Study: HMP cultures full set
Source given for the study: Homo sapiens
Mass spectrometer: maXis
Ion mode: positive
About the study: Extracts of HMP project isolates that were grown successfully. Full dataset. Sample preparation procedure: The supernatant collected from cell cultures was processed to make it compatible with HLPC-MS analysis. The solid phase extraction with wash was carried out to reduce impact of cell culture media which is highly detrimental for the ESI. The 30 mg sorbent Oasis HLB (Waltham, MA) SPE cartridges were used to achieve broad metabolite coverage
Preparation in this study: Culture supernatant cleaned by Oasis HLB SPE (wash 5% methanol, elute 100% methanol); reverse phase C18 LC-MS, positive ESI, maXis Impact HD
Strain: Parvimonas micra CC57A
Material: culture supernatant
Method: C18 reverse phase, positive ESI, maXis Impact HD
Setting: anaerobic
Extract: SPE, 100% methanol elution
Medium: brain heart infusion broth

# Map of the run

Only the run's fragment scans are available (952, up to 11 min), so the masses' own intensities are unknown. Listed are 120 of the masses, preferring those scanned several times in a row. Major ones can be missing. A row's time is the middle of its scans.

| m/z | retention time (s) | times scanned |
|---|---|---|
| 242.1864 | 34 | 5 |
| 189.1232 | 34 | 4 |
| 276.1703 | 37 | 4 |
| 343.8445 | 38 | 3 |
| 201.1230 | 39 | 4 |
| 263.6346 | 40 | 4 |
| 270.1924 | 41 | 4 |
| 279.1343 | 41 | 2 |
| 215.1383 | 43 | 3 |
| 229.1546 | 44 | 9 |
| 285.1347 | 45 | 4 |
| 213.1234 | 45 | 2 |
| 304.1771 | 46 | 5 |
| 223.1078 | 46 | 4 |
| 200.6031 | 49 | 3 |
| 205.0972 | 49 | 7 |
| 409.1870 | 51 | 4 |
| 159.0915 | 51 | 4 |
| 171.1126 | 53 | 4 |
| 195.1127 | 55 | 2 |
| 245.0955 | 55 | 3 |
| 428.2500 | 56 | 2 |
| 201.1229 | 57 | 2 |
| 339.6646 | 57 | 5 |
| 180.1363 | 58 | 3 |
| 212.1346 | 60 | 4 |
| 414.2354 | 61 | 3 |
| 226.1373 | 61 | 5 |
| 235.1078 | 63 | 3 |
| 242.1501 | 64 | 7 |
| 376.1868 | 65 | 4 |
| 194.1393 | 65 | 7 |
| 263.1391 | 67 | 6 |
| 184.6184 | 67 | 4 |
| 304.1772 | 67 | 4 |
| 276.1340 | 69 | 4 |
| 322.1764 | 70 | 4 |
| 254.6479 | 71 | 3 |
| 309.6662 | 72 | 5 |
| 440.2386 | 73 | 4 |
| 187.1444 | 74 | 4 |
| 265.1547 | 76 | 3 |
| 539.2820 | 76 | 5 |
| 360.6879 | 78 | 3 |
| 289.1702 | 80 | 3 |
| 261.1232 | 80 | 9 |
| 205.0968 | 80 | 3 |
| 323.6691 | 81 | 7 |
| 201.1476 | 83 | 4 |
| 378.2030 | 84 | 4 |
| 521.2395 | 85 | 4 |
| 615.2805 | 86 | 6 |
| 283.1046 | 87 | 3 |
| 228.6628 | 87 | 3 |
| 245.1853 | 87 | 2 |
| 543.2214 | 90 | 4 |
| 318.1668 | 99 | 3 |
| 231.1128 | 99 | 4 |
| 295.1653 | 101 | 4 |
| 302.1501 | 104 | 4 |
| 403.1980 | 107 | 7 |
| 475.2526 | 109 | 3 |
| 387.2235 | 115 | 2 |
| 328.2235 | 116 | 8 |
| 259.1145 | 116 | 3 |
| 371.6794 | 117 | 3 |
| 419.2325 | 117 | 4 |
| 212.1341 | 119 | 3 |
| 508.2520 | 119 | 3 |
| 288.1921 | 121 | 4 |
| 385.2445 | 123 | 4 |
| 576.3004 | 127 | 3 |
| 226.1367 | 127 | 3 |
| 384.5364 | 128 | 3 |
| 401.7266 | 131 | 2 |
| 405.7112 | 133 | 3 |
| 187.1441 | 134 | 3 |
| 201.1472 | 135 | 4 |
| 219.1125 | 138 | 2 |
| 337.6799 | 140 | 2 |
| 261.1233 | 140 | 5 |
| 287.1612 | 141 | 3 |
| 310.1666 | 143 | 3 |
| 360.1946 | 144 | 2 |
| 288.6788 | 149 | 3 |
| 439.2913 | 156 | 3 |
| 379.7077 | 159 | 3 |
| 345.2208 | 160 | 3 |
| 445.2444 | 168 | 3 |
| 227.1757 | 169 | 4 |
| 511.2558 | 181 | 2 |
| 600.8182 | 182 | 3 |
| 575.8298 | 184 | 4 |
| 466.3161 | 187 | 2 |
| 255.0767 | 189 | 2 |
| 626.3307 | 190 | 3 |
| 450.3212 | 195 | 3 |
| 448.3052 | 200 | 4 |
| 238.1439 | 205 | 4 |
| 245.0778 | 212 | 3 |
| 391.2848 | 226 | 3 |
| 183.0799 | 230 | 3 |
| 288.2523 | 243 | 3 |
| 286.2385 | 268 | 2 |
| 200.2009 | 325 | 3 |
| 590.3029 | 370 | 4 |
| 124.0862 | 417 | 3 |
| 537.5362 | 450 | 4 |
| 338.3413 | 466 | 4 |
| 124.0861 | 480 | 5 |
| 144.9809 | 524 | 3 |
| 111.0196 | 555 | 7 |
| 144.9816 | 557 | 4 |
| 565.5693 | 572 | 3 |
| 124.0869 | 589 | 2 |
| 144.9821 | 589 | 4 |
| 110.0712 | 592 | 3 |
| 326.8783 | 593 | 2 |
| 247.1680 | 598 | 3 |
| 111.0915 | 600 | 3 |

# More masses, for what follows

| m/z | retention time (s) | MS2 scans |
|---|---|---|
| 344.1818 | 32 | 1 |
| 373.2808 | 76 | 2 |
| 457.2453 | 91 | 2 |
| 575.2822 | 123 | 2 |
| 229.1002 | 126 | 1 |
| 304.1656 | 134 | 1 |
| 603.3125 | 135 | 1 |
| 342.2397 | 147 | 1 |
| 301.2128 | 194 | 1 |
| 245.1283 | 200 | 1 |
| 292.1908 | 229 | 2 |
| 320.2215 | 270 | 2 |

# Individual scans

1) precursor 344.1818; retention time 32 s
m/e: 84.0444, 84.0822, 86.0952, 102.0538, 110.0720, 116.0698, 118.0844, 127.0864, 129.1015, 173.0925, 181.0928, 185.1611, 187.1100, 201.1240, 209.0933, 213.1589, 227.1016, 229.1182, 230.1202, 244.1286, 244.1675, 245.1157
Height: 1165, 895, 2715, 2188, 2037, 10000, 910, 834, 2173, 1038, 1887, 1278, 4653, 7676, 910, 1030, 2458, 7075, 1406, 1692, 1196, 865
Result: [M+H]+ of C15H25N3O6; a weak lead is Val-Glu-Pro, CC(C)C(N)C(=O)NC(CCC(=O)O)C(=O)N1CCCC1C(=O)O or something close to it. Class: Carboxylic acids and derivatives.
Peaks:
- 244.1286: C10H18N3O4+
- 229.1182: C10H17N2O4+
- 227.1016: C10H15N2O4+
- 213.1589: C11H21N2O2+
- 201.1240: C9H17N2O3+
- 187.1100: C13H15O+
- 173.0925: C7H13N2O3+
- 129.1015: C6H13N2O+
- 127.0864: C6H11N2O+
- 116.0698: C5H10NO2+
- 102.0538: C4H8NO2+
- 86.0952: C5H12N+
- 84.0444: C4H6NO+

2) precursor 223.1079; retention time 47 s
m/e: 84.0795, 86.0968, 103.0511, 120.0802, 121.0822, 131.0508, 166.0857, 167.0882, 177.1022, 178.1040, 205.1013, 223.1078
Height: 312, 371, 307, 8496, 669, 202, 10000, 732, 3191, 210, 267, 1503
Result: Level 2: Glycyl-L-phenylalanine | C11H14N2O3 | [M+H]+ | NCC(=O)NC(Cc1ccccc1)C(=O)O A positional isomer or stereoisomer could give the same spectrum.
Peaks:
- 223.1078: precursor
- 177.1022: C10H13N2O+ loss of CH2O2
- 166.0857: C9H12NO2+ (piece *NC(Cc1ccccc1)C(=O)O)

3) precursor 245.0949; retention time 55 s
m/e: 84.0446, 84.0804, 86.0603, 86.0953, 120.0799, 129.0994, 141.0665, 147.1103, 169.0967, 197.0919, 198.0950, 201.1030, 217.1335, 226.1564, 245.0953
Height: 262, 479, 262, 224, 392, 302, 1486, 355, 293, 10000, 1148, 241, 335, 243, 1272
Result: [M+H]+ of C10H16N2O3S; a weak lead is CSCCC1NC(=O)C2CC(O)CN2C1=O or something close to it. Class: Carboxylic acids and derivatives.
Peaks:
- 245.0953: precursor
- 197.0919: C9H13N2O3+ loss of CH4S
- 141.0665: C6H9N2O2+
- 84.0804: C5H10N+

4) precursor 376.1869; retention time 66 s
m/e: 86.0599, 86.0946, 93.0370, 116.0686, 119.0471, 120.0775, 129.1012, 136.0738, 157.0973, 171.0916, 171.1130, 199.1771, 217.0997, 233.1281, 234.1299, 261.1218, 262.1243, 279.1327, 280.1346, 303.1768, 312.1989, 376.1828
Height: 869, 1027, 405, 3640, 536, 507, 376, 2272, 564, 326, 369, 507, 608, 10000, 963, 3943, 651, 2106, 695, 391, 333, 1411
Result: [M+H]+ of C19H25N3O5; probably Pro-Tyr-Pro, O=C(NC(Cc1ccc(O)cc1)C(=O)N1CCCC1C(=O)O)C1CCCN1 or a near isomer.
Peaks:
- 376.1828: precursor
- 279.1327: C14H19N2O4+ loss of C5H7NO
- 261.1218: C14H17N2O3+
- 233.1281: C13H17N2O2+
- 217.0997: C17H13+
- 157.0973: C7H13N2O2+
- 86.0599: C4H8NO+

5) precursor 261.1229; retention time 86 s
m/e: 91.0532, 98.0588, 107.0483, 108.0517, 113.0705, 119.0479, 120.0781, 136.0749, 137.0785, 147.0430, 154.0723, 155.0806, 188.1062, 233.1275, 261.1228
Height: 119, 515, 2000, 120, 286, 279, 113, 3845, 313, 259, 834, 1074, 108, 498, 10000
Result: [M+H]+, C14H16N2O3, O=C1C(Cc2ccc(O)cc2)N=C(O)C2CCCN12, cyclo(tyrosyl-prolyl) [level 2] Stereochemistry is not determined. (Organic acids and derivatives / Carboxylic acids and derivatives).
Peaks:
- 261.1228: precursor
- 233.1275: C13H17N2O2+ loss of CO
- 188.1062: C12H14NO+ loss of C2H3NO2
- 155.0806: C7H11N2O2+ (piece *C1N=C(O)C2CCCN2C1=O)
- 154.0723: C7H10N2O2+•
- 147.0430: C9H7O2+
- 136.0749: C8H10NO+ tyrosine immonium
- 119.0479: C8H7O+
- 113.0705: C5H9N2O+
- 107.0483: C7H7O+ hydroxybenzyl
- 98.0588: C5H8NO+
- 91.0532: C7H7+ benzyl/tropylium

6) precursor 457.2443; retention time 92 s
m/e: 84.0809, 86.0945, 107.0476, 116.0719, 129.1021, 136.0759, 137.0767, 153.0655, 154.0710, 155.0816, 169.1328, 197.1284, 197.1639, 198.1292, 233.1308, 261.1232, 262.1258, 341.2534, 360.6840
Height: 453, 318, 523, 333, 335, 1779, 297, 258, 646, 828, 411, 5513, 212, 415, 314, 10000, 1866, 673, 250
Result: [M+H]+ of C24H32N4O5; a weak lead is Mabetailiamide, CC(C)C1NC(=O)C2CCCN2C(=O)C(Cc2ccc(O)cc2)NC(=O)C2CCCN2C1=O or something close to it. Class: Carboxylic acids and derivatives.
Peaks:
- 261.1232: C14H17N2O3+
- 197.1284: C10H17N2O2+
- 169.1328: C9H17N2O+
- 155.0816: C7H11N2O2+
- 154.0710: C4H12NO5+
- 136.0759: C8H10NO+
- 84.0809: C5H10N+

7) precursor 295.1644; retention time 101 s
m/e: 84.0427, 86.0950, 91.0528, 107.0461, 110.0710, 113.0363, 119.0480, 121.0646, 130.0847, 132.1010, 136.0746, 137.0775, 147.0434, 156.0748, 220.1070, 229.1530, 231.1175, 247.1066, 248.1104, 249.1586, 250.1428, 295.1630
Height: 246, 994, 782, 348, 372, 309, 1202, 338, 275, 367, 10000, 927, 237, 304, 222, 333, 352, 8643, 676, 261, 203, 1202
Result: [M+H]+ of C15H22N2O4; probably H-Tyr-Leu-OH, CC(C)CC(NC(=O)C(N)Cc1ccc(O)cc1)C(=O)O or a near isomer. Class: Carboxylic acids and derivatives.
Peaks:
- 295.1630: precursor
- 247.1066: C13H15N2O3+
- 136.0746: C8H10NO+
- 119.0480: C8H7O+
- 91.0528: C7H7+
- 86.0950: C5H12N+

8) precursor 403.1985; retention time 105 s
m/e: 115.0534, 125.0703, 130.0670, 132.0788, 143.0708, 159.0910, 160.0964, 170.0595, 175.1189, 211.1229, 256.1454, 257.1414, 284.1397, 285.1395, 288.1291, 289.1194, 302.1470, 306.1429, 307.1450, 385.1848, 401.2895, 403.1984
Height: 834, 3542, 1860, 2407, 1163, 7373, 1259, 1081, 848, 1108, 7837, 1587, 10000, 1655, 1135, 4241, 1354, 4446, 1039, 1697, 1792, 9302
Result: [M+H]+ of C20H26N4O5; a weak lead is CC(O)C(NC(=O)C(Cc1c[nH]c2ccccc12)NC(=O)C1CCCN1)C(=O)O or something close to it. Class: Carboxylic acids and derivatives.
Peaks:
- 403.1984: precursor
- 385.1848: C20H25N4O4+ loss of H2O
- 306.1429: C15H20N3O4+ loss of C5H7NO
- 302.1470: C16H20N3O3+
- 257.1414: C16H19NO2+•
- 211.1229: C14H15N2+
- 175.1189: C6H15N4O2+
- 170.0595: C11H8NO+
- 159.0910: C10H11N2+
- 143.0708: C7H11O3+
- 125.0703: C6H9N2O+
- 115.0534: C9H7+

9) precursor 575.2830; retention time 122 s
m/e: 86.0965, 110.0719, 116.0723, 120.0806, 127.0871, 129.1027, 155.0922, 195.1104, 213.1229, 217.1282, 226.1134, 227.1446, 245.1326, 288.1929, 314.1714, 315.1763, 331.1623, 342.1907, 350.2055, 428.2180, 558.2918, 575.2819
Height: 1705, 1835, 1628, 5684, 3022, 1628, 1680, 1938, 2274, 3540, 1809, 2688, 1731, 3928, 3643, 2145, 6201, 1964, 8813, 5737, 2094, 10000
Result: [M+H]+ of C27H38N6O8; a weak lead is NC(=O)CCC(NC(=O)C1CCCN1C(=O)C1CCCN1C(=O)C(N)Cc1ccccc1)C(=O)NC(CO)C(=O)O or something close to it. Class: Polypeptides. This scan alone may not settle the call.
Peaks:
- 575.2819: precursor
- 428.2180: C23H30N3O5+
- 350.2055: C18H28N3O4+
- 245.1326: C19H17+
- 226.1134: C5H16N5O5+
- 217.1282: C8H17N4O3+
- 213.1229: C10H17N2O3+
- 155.0922: C6H11N4O+
- 129.1027: C6H13N2O+
- 127.0871: C6H11N2O+
- 86.0965: C5H12N+

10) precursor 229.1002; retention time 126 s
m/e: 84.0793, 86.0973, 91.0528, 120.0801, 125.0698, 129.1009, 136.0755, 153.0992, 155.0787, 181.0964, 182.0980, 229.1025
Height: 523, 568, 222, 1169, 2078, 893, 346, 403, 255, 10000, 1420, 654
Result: [M+H]+ of C10H16N2O2S; a weak lead is cyclo(methionylpropyl), CSCCC1NC(=O)C2CCCN2C1=O or something close to it.
Peaks:
- 181.0964: C9H13N2O2+ loss of CH4S
- 129.1009: C6H13N2O+ loss of C4H4OS
- 125.0698: C6H9N2O+
- 86.0973: C5H12N+
- 84.0793: C5H10N+

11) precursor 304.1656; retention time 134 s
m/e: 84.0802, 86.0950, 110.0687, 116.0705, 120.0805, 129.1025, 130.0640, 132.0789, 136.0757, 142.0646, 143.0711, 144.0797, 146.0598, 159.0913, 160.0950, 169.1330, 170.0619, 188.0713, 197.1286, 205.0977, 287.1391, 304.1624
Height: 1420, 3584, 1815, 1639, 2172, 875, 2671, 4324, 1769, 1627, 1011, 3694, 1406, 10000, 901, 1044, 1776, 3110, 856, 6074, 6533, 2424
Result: [M+H]+ of C16H21N3O3; a weak lead is tryptophylvaline, CC(C)C(NC(=O)C(N)Cc1c[nH]c2ccccc12)C(=O)O or something close to it. Class: Carboxylic acids and derivatives.
Peaks:
- 304.1624: precursor
- 287.1391: C16H19N2O3+ loss of NH3
- 205.0977: C11H13N2O2+ loss of C5H9NO
- 197.1286: C10H17N2O2+
- 188.0713: C11H10NO2+
- 169.1330: C9H17N2O+
- 159.0913: C10H11N2+
- 146.0598: C9H8NO+
- 144.0797: C10H10N+
- 142.0646: C10H8N+
- 136.0757: C8H10NO+
- 130.0640: C9H8N+
- 129.1025: C6H13N2O+
- 116.0705: C5H10NO2+
- 86.0950: C5H12N+
- 84.0802: C5H10N+

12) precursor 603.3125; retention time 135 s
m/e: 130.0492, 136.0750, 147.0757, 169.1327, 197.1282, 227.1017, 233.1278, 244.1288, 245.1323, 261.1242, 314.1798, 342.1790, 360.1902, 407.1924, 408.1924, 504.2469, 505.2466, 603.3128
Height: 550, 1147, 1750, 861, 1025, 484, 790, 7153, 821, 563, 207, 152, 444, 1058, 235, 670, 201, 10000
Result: [M+H]+ of C29H42N6O8; probably CC(C)C(N)C(=O)N1CCCC1C(=O)NC(Cc1ccc(O)cc1)C(=O)N1CCCC1C(=O)NC(CCC(N)=O)C(=O)O or a near isomer. Class: Polypeptides.
Peaks:
- 603.3128: precursor
- 360.1902: C19H26N3O4+
- 244.1288: C10H18N3O4+
- 233.1278: C13H17N2O2+
- 197.1282: C10H17N2O2+
- 169.1327: C9H17N2O+
- 147.0757: C5H11N2O3+
- 136.0750: C8H10NO+
- 130.0492: C5H8NO3+

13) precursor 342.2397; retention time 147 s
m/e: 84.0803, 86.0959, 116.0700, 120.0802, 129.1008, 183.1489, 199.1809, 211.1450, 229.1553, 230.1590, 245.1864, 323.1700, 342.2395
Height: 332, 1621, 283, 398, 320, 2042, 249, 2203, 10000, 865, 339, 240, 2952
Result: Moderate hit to diprotin A, CCC(C)C(N)C(=O)N1CCCC1C(=O)NC(C(=O)O)C(C)CC; C17H31N3O4 as [M+H]+. The formula is firmer than the structure.
Peaks:
- 342.2395: precursor
- 229.1553: C11H21N2O3+
- 183.1489: C10H19N2O+
- 86.0959: C5H12N+

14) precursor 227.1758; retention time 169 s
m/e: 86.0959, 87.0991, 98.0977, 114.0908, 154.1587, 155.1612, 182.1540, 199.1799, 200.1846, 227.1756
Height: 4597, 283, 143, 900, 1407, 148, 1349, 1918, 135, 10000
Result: [M+H]+ of C12H22N2O2; a weak lead is Cyclo(L-leucyl-leucyl), CC(C)CC1NC(=O)C(CC(C)C)NC1=O or something close to it.
Peaks:
- 227.1756: precursor
- 199.1799: C11H23N2O+ loss of CO
- 182.1540: C11H20NO+ loss of CH3NO
- 154.1587: C10H20N+ loss of C2H3NO2
- 114.0908: C6H12NO+
- 86.0959: C5H12N+

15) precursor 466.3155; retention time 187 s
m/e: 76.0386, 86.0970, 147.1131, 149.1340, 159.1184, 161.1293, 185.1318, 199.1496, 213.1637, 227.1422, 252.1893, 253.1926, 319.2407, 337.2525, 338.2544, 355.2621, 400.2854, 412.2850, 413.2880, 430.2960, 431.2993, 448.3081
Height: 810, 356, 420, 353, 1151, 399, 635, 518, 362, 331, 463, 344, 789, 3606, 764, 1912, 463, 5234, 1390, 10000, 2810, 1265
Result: [M+H]+ of C26H43NO6; a weak lead is glycohyocholic acid, CC(CCC(=O)NCC(=O)O)C1CCC2C3C(O)C(O)C4CC(O)CCC4(C)C3CCC12C or something close to it. Class: Steroids and steroid derivatives.
Peaks:
- 430.2960: C26H40NO4+ loss of 2 H2O
- 412.2850: C26H38NO3+ loss of 3 H2O
- 400.2854: C25H38NO3+
- 355.2621: C24H35O2+
- 337.2525: C24H33O+
- 319.2407: C24H31+
- 185.1318: C14H17+
- 76.0386: C2H6NO2+

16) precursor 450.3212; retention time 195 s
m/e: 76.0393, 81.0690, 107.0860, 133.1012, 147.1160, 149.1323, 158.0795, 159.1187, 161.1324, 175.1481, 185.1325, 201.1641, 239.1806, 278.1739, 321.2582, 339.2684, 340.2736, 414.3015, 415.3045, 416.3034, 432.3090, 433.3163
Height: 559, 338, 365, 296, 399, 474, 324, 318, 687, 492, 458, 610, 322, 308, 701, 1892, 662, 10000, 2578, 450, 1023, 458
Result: Formula C26H43NO5, ion [M+H]+. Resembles Glycoursodeoxycholic acid (CC(CCC(=O)NCC(=O)O)C1CCC2C3C(O)CC4CC(O)CCC4(C)C3CCC12C) but not peak for peak; possibly an isomer. Alternative with the same formula: glycodeoxycholic acid (CC(CCC(=O)NCC(=O)O)C1CCC2C3CCC4CC(O)CCC4(C)C3CC(O)C12C).
Peaks:
- 432.3090: C26H42NO4+ loss of H2O
- 414.3015: C26H40NO3+ loss of 2 H2O
- 339.2684: C24H35O+
- 321.2582: C24H33+
- 201.1641: C15H21+
- 185.1325: C14H17+
- 175.1481: C13H19+
- 161.1324: C12H17+
- 158.0795: C7H12NO3+
- 147.1160: C11H15+

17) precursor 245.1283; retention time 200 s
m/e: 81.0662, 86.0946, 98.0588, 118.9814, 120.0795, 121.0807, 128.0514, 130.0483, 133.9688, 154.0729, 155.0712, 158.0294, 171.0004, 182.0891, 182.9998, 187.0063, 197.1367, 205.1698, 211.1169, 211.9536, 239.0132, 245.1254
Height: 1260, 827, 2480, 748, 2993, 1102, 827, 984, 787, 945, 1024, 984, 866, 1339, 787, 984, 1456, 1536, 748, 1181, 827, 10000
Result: [M+H]+ of C14H16N2O2; a weak lead is cyclo(L-Phe-D-Pro), O=C1NC(Cc2ccccc2)C(=O)N2CCCC12 or something close to it.

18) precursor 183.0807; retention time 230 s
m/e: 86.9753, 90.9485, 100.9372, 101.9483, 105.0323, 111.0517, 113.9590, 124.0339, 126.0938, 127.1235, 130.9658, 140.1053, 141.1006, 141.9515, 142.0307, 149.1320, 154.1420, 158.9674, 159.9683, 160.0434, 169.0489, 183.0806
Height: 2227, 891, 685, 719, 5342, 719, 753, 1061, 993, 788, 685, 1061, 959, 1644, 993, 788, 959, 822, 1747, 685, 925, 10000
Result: Tentatively Benzophenone, O=C(c1ccccc1)c1ccccc1 (C13H10O, [M+H]+).

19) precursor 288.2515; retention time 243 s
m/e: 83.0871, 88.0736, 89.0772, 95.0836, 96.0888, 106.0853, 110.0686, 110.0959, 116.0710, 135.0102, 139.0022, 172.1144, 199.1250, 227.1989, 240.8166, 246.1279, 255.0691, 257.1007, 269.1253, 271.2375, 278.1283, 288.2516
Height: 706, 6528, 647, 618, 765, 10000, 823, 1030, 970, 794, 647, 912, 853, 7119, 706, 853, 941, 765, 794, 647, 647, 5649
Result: [M+H]+ of C16H33NO3; a weak lead is Lauryl diethanolamide, CCCCCCCCCCCC(=O)N(CCO)CCO or something close to it. Class: Fatty Acyls.
Peaks:
- 288.2516: precursor
- 227.1989: C14H27O2+ loss of C2H7NO
- 116.0710: C5H10NO2+
- 110.0959: C7H12N+
- 106.0853: C4H12NO2+

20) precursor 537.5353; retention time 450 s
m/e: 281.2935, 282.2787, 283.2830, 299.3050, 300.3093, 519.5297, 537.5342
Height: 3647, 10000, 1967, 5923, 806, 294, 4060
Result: [M+H]+ of C34H68N2O2; a weak lead is N-[2-(hexadecanoylamino)ethyl]hexadecanamide, CCCCCCCCCCCCCCCC(=O)NCCNC(=O)CCCCCCCCCCCCCCC or something close to it. Class: Fatty Acyls.
Peaks:
- 537.5342: precursor
- 299.3050: C18H39N2O+
- 282.2787: C18H36NO+
- 281.2935: C18H37N2+

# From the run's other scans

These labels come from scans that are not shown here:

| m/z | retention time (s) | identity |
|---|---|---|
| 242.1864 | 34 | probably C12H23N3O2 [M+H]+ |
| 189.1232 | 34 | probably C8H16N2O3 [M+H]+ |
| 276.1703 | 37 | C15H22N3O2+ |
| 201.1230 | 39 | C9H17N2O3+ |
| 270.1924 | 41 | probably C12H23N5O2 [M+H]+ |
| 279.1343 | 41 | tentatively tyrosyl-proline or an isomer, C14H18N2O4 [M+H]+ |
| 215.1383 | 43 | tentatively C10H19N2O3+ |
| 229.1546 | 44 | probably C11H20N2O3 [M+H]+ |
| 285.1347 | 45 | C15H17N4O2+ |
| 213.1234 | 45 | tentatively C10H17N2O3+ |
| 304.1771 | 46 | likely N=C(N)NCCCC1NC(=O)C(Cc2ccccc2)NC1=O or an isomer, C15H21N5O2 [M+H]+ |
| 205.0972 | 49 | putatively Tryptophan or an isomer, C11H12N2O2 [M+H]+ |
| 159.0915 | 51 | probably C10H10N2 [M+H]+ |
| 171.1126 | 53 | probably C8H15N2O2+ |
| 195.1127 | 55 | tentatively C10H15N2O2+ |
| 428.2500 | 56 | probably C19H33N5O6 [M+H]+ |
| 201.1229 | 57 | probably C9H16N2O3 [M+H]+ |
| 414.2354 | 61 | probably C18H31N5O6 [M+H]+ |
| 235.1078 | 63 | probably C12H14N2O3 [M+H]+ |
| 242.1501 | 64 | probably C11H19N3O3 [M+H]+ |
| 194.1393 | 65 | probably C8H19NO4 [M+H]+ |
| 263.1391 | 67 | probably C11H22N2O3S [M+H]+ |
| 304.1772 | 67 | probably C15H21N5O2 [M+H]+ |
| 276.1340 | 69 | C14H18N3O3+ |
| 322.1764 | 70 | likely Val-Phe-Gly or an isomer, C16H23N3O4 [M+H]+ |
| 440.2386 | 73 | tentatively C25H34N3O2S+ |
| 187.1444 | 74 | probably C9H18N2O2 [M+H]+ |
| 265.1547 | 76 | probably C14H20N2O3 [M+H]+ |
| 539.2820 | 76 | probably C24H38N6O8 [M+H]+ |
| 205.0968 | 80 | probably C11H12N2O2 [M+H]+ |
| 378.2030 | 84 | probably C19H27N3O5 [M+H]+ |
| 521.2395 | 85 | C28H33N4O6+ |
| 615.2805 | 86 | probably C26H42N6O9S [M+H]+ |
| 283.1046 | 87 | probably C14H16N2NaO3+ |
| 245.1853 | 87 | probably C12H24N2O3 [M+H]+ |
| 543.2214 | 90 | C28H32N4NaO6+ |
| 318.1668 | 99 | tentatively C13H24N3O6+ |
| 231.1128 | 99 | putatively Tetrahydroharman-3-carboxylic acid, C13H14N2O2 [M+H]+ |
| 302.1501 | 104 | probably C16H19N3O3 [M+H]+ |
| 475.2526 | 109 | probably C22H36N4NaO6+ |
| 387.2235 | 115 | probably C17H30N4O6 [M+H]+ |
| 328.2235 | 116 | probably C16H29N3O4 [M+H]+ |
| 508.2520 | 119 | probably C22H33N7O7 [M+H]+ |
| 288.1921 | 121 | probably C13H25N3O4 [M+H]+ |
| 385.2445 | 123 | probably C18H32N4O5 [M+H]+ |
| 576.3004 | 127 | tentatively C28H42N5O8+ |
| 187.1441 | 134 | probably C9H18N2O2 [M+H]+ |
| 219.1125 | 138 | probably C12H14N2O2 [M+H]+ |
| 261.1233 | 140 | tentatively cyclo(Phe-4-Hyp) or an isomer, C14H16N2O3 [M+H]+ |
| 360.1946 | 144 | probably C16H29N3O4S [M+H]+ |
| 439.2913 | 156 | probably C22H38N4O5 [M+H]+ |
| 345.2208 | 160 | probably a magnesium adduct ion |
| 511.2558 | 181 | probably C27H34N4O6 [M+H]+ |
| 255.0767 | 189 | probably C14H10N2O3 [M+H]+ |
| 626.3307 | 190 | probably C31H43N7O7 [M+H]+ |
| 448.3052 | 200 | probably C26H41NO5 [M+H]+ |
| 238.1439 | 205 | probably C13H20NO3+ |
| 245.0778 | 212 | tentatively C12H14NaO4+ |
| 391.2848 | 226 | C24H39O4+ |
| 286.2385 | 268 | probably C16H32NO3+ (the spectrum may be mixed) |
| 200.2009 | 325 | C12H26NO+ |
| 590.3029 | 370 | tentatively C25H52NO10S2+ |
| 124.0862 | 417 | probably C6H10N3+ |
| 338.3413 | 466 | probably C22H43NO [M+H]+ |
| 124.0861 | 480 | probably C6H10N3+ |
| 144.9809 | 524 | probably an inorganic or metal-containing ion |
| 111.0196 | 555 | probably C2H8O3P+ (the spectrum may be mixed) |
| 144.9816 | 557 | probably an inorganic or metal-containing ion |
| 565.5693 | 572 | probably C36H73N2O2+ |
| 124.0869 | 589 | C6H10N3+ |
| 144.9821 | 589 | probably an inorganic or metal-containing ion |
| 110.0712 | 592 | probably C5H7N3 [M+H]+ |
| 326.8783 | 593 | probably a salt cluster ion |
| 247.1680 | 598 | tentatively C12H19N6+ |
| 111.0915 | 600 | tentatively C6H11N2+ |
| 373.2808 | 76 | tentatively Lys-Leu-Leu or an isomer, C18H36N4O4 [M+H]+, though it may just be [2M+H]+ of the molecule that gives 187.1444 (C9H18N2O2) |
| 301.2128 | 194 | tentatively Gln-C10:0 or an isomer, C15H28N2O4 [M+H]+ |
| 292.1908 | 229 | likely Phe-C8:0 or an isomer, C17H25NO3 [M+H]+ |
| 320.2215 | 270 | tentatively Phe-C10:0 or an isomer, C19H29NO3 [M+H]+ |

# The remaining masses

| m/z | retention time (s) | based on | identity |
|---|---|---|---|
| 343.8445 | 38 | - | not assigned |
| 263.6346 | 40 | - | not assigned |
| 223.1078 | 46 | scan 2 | putatively Glycyl-L-phenylalanine, C11H14N2O3 [M+H]+ |
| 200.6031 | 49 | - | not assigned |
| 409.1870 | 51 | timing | probably [2M+H]+ of the molecule that gives 205.0972 (putatively Tryptophan or an isomer) |
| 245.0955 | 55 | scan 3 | tentatively CSCCC1NC(=O)C2CC(O)CN2C1=O or an isomer, C10H16N2O3S [M+H]+ |
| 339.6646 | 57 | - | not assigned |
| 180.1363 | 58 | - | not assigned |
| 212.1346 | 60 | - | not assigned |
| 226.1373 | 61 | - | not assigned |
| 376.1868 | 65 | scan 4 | likely Pro-Tyr-Pro or an isomer, C19H25N3O5 [M+H]+ |
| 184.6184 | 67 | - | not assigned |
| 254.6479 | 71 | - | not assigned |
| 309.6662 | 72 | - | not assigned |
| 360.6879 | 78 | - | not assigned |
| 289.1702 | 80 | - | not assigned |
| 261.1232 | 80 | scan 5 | putatively cyclo(tyrosyl-prolyl), C14H16N2O3 [M+H]+ |
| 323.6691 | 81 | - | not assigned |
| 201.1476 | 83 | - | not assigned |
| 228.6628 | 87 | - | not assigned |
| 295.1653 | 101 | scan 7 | likely H-Tyr-Leu-OH or an isomer, C15H22N2O4 [M+H]+ |
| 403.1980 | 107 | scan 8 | tentatively CC(O)C(NC(=O)C(Cc1c[nH]c2ccccc12)NC(=O)C1CCCN1)C(=O)O or an isomer, C20H26N4O5 [M+H]+ |
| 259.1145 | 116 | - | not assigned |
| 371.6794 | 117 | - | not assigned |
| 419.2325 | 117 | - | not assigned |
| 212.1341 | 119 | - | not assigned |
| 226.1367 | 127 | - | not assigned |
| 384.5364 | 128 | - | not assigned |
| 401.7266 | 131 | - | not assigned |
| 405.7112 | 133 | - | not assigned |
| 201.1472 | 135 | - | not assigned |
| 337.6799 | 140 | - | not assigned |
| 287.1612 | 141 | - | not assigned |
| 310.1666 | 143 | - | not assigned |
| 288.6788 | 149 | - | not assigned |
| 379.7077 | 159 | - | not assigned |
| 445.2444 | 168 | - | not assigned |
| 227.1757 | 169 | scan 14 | tentatively Cyclo(L-leucyl-leucyl) or an isomer, C12H22N2O2 [M+H]+ |
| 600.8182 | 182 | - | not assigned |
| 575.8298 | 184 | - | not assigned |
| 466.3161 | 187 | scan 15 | tentatively glycohyocholic acid or an isomer, C26H43NO6 [M+H]+ |
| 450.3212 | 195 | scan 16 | tentatively Glycoursodeoxycholic acid or an isomer, C26H43NO5 [M+H]+ |
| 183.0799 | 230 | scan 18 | tentatively Benzophenone, C13H10O [M+H]+, usually a lab contaminant |
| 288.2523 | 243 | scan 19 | tentatively Lauryl diethanolamide or an isomer, C16H33NO3 [M+H]+, usually a lab contaminant |
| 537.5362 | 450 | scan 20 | tentatively N-[2-(hexadecanoylamino)ethyl]hexadecanamide or an isomer, C34H68N2O2 [M+H]+, usually a lab contaminant |
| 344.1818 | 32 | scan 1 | tentatively Val-Glu-Pro or an isomer, C15H25N3O6 [M+H]+ |
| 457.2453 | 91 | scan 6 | tentatively Mabetailiamide or an isomer, C24H32N4O5 [M+H]+ |
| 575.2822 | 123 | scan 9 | tentatively NC(=O)CCC(NC(=O)C1CCCN1C(=O)C1CCCN1C(=O)C(N)Cc1ccccc1)C(=O)NC(CO)C(=O)O or an isomer, C27H38N6O8 [M+H]+ |
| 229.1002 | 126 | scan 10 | tentatively cyclo(methionylpropyl) or an isomer, C10H16N2O2S [M+H]+ |
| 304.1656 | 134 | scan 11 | tentatively tryptophylvaline or an isomer, C16H21N3O3 [M+H]+ |
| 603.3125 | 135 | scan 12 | likely CC(C)C(N)C(=O)N1CCCC1C(=O)NC(Cc1ccc(O)cc1)C(=O)N1CCCC1C(=O)NC(CCC(N)=O)C(=O)O or an isomer, C29H42N6O8 [M+H]+ |
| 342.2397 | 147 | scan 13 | tentatively diprotin A or an isomer, C17H31N3O4 [M+H]+ |
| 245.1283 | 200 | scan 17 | tentatively cyclo(L-Phe-D-Pro) or an isomer, C14H16N2O2 [M+H]+ |

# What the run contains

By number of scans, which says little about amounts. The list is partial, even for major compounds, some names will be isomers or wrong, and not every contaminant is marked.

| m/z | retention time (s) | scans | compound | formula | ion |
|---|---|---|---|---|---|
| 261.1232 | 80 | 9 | putatively cyclo(tyrosyl-prolyl) | C14H16N2O3 | [M+H]+ |
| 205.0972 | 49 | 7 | putatively Tryptophan or an isomer | C11H12N2O2 | [M+H]+ |
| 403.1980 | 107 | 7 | tentatively CC(O)C(NC(=O)C(Cc1c[nH]c2ccccc12)NC(=O)C1CCCN1)C(=O)O or an isomer | C20H26N4O5 | [M+H]+ |
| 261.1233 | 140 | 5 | tentatively cyclo(Phe-4-Hyp) or an isomer | C14H16N2O3 | [M+H]+ |
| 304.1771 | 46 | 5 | likely N=C(N)NCCCC1NC(=O)C(Cc2ccccc2)NC1=O or an isomer | C15H21N5O2 | [M+H]+ |
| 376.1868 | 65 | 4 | likely Pro-Tyr-Pro or an isomer | C19H25N3O5 | [M+H]+ |
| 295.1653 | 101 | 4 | likely H-Tyr-Leu-OH or an isomer | C15H22N2O4 | [M+H]+ |
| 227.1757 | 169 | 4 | tentatively Cyclo(L-leucyl-leucyl) or an isomer | C12H22N2O2 | [M+H]+ |
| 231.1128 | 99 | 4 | putatively Tetrahydroharman-3-carboxylic acid | C13H14N2O2 | [M+H]+ |
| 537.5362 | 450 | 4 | tentatively N-[2-(hexadecanoylamino)ethyl]hexadecanamide or an isomer, usually a lab contaminant | C34H68N2O2 | [M+H]+ |
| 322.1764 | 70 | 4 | likely Val-Phe-Gly or an isomer | C16H23N3O4 | [M+H]+ |
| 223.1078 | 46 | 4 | putatively Glycyl-L-phenylalanine | C11H14N2O3 | [M+H]+ |
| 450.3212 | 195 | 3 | tentatively Glycoursodeoxycholic acid or an isomer | C26H43NO5 | [M+H]+ |
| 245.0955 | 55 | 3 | tentatively CSCCC1NC(=O)C2CC(O)CN2C1=O or an isomer | C10H16N2O3S | [M+H]+ |
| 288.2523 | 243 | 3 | tentatively Lauryl diethanolamide or an isomer, usually a lab contaminant | C16H33NO3 | [M+H]+ |
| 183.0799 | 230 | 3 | tentatively Benzophenone, usually a lab contaminant | C13H10O | [M+H]+ |
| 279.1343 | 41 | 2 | tentatively tyrosyl-proline or an isomer | C14H18N2O4 | [M+H]+ |
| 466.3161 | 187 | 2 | tentatively glycohyocholic acid or an isomer | C26H43NO6 | [M+H]+ |
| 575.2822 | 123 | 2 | tentatively NC(=O)CCC(NC(=O)C1CCCN1C(=O)C1CCCN1C(=O)C(N)Cc1ccccc1)C(=O)NC(CO)C(=O)O or an isomer | C27H38N6O8 | [M+H]+ |
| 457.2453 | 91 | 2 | tentatively Mabetailiamide or an isomer | C24H32N4O5 | [M+H]+ |
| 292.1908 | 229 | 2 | likely Phe-C8:0 or an isomer | C17H25NO3 | [M+H]+ |
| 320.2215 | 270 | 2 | tentatively Phe-C10:0 or an isomer | C19H29NO3 | [M+H]+ |
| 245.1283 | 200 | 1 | tentatively cyclo(L-Phe-D-Pro) or an isomer | C14H16N2O2 | [M+H]+ |
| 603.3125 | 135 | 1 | likely CC(C)C(N)C(=O)N1CCCC1C(=O)NC(Cc1ccc(O)cc1)C(=O)N1CCCC1C(=O)NC(CCC(N)=O)C(=O)O or an isomer | C29H42N6O8 | [M+H]+ |
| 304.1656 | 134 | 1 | tentatively tryptophylvaline or an isomer | C16H21N3O3 | [M+H]+ |
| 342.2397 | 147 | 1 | tentatively diprotin A or an isomer | C17H31N3O4 | [M+H]+ |
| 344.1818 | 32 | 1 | tentatively Val-Glu-Pro or an isomer | C15H25N3O6 | [M+H]+ |
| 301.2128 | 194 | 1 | tentatively Gln-C10:0 or an isomer | C15H28N2O4 | [M+H]+ |
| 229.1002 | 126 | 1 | tentatively cyclo(methionylpropyl) or an isomer | C10H16N2O2S | [M+H]+ |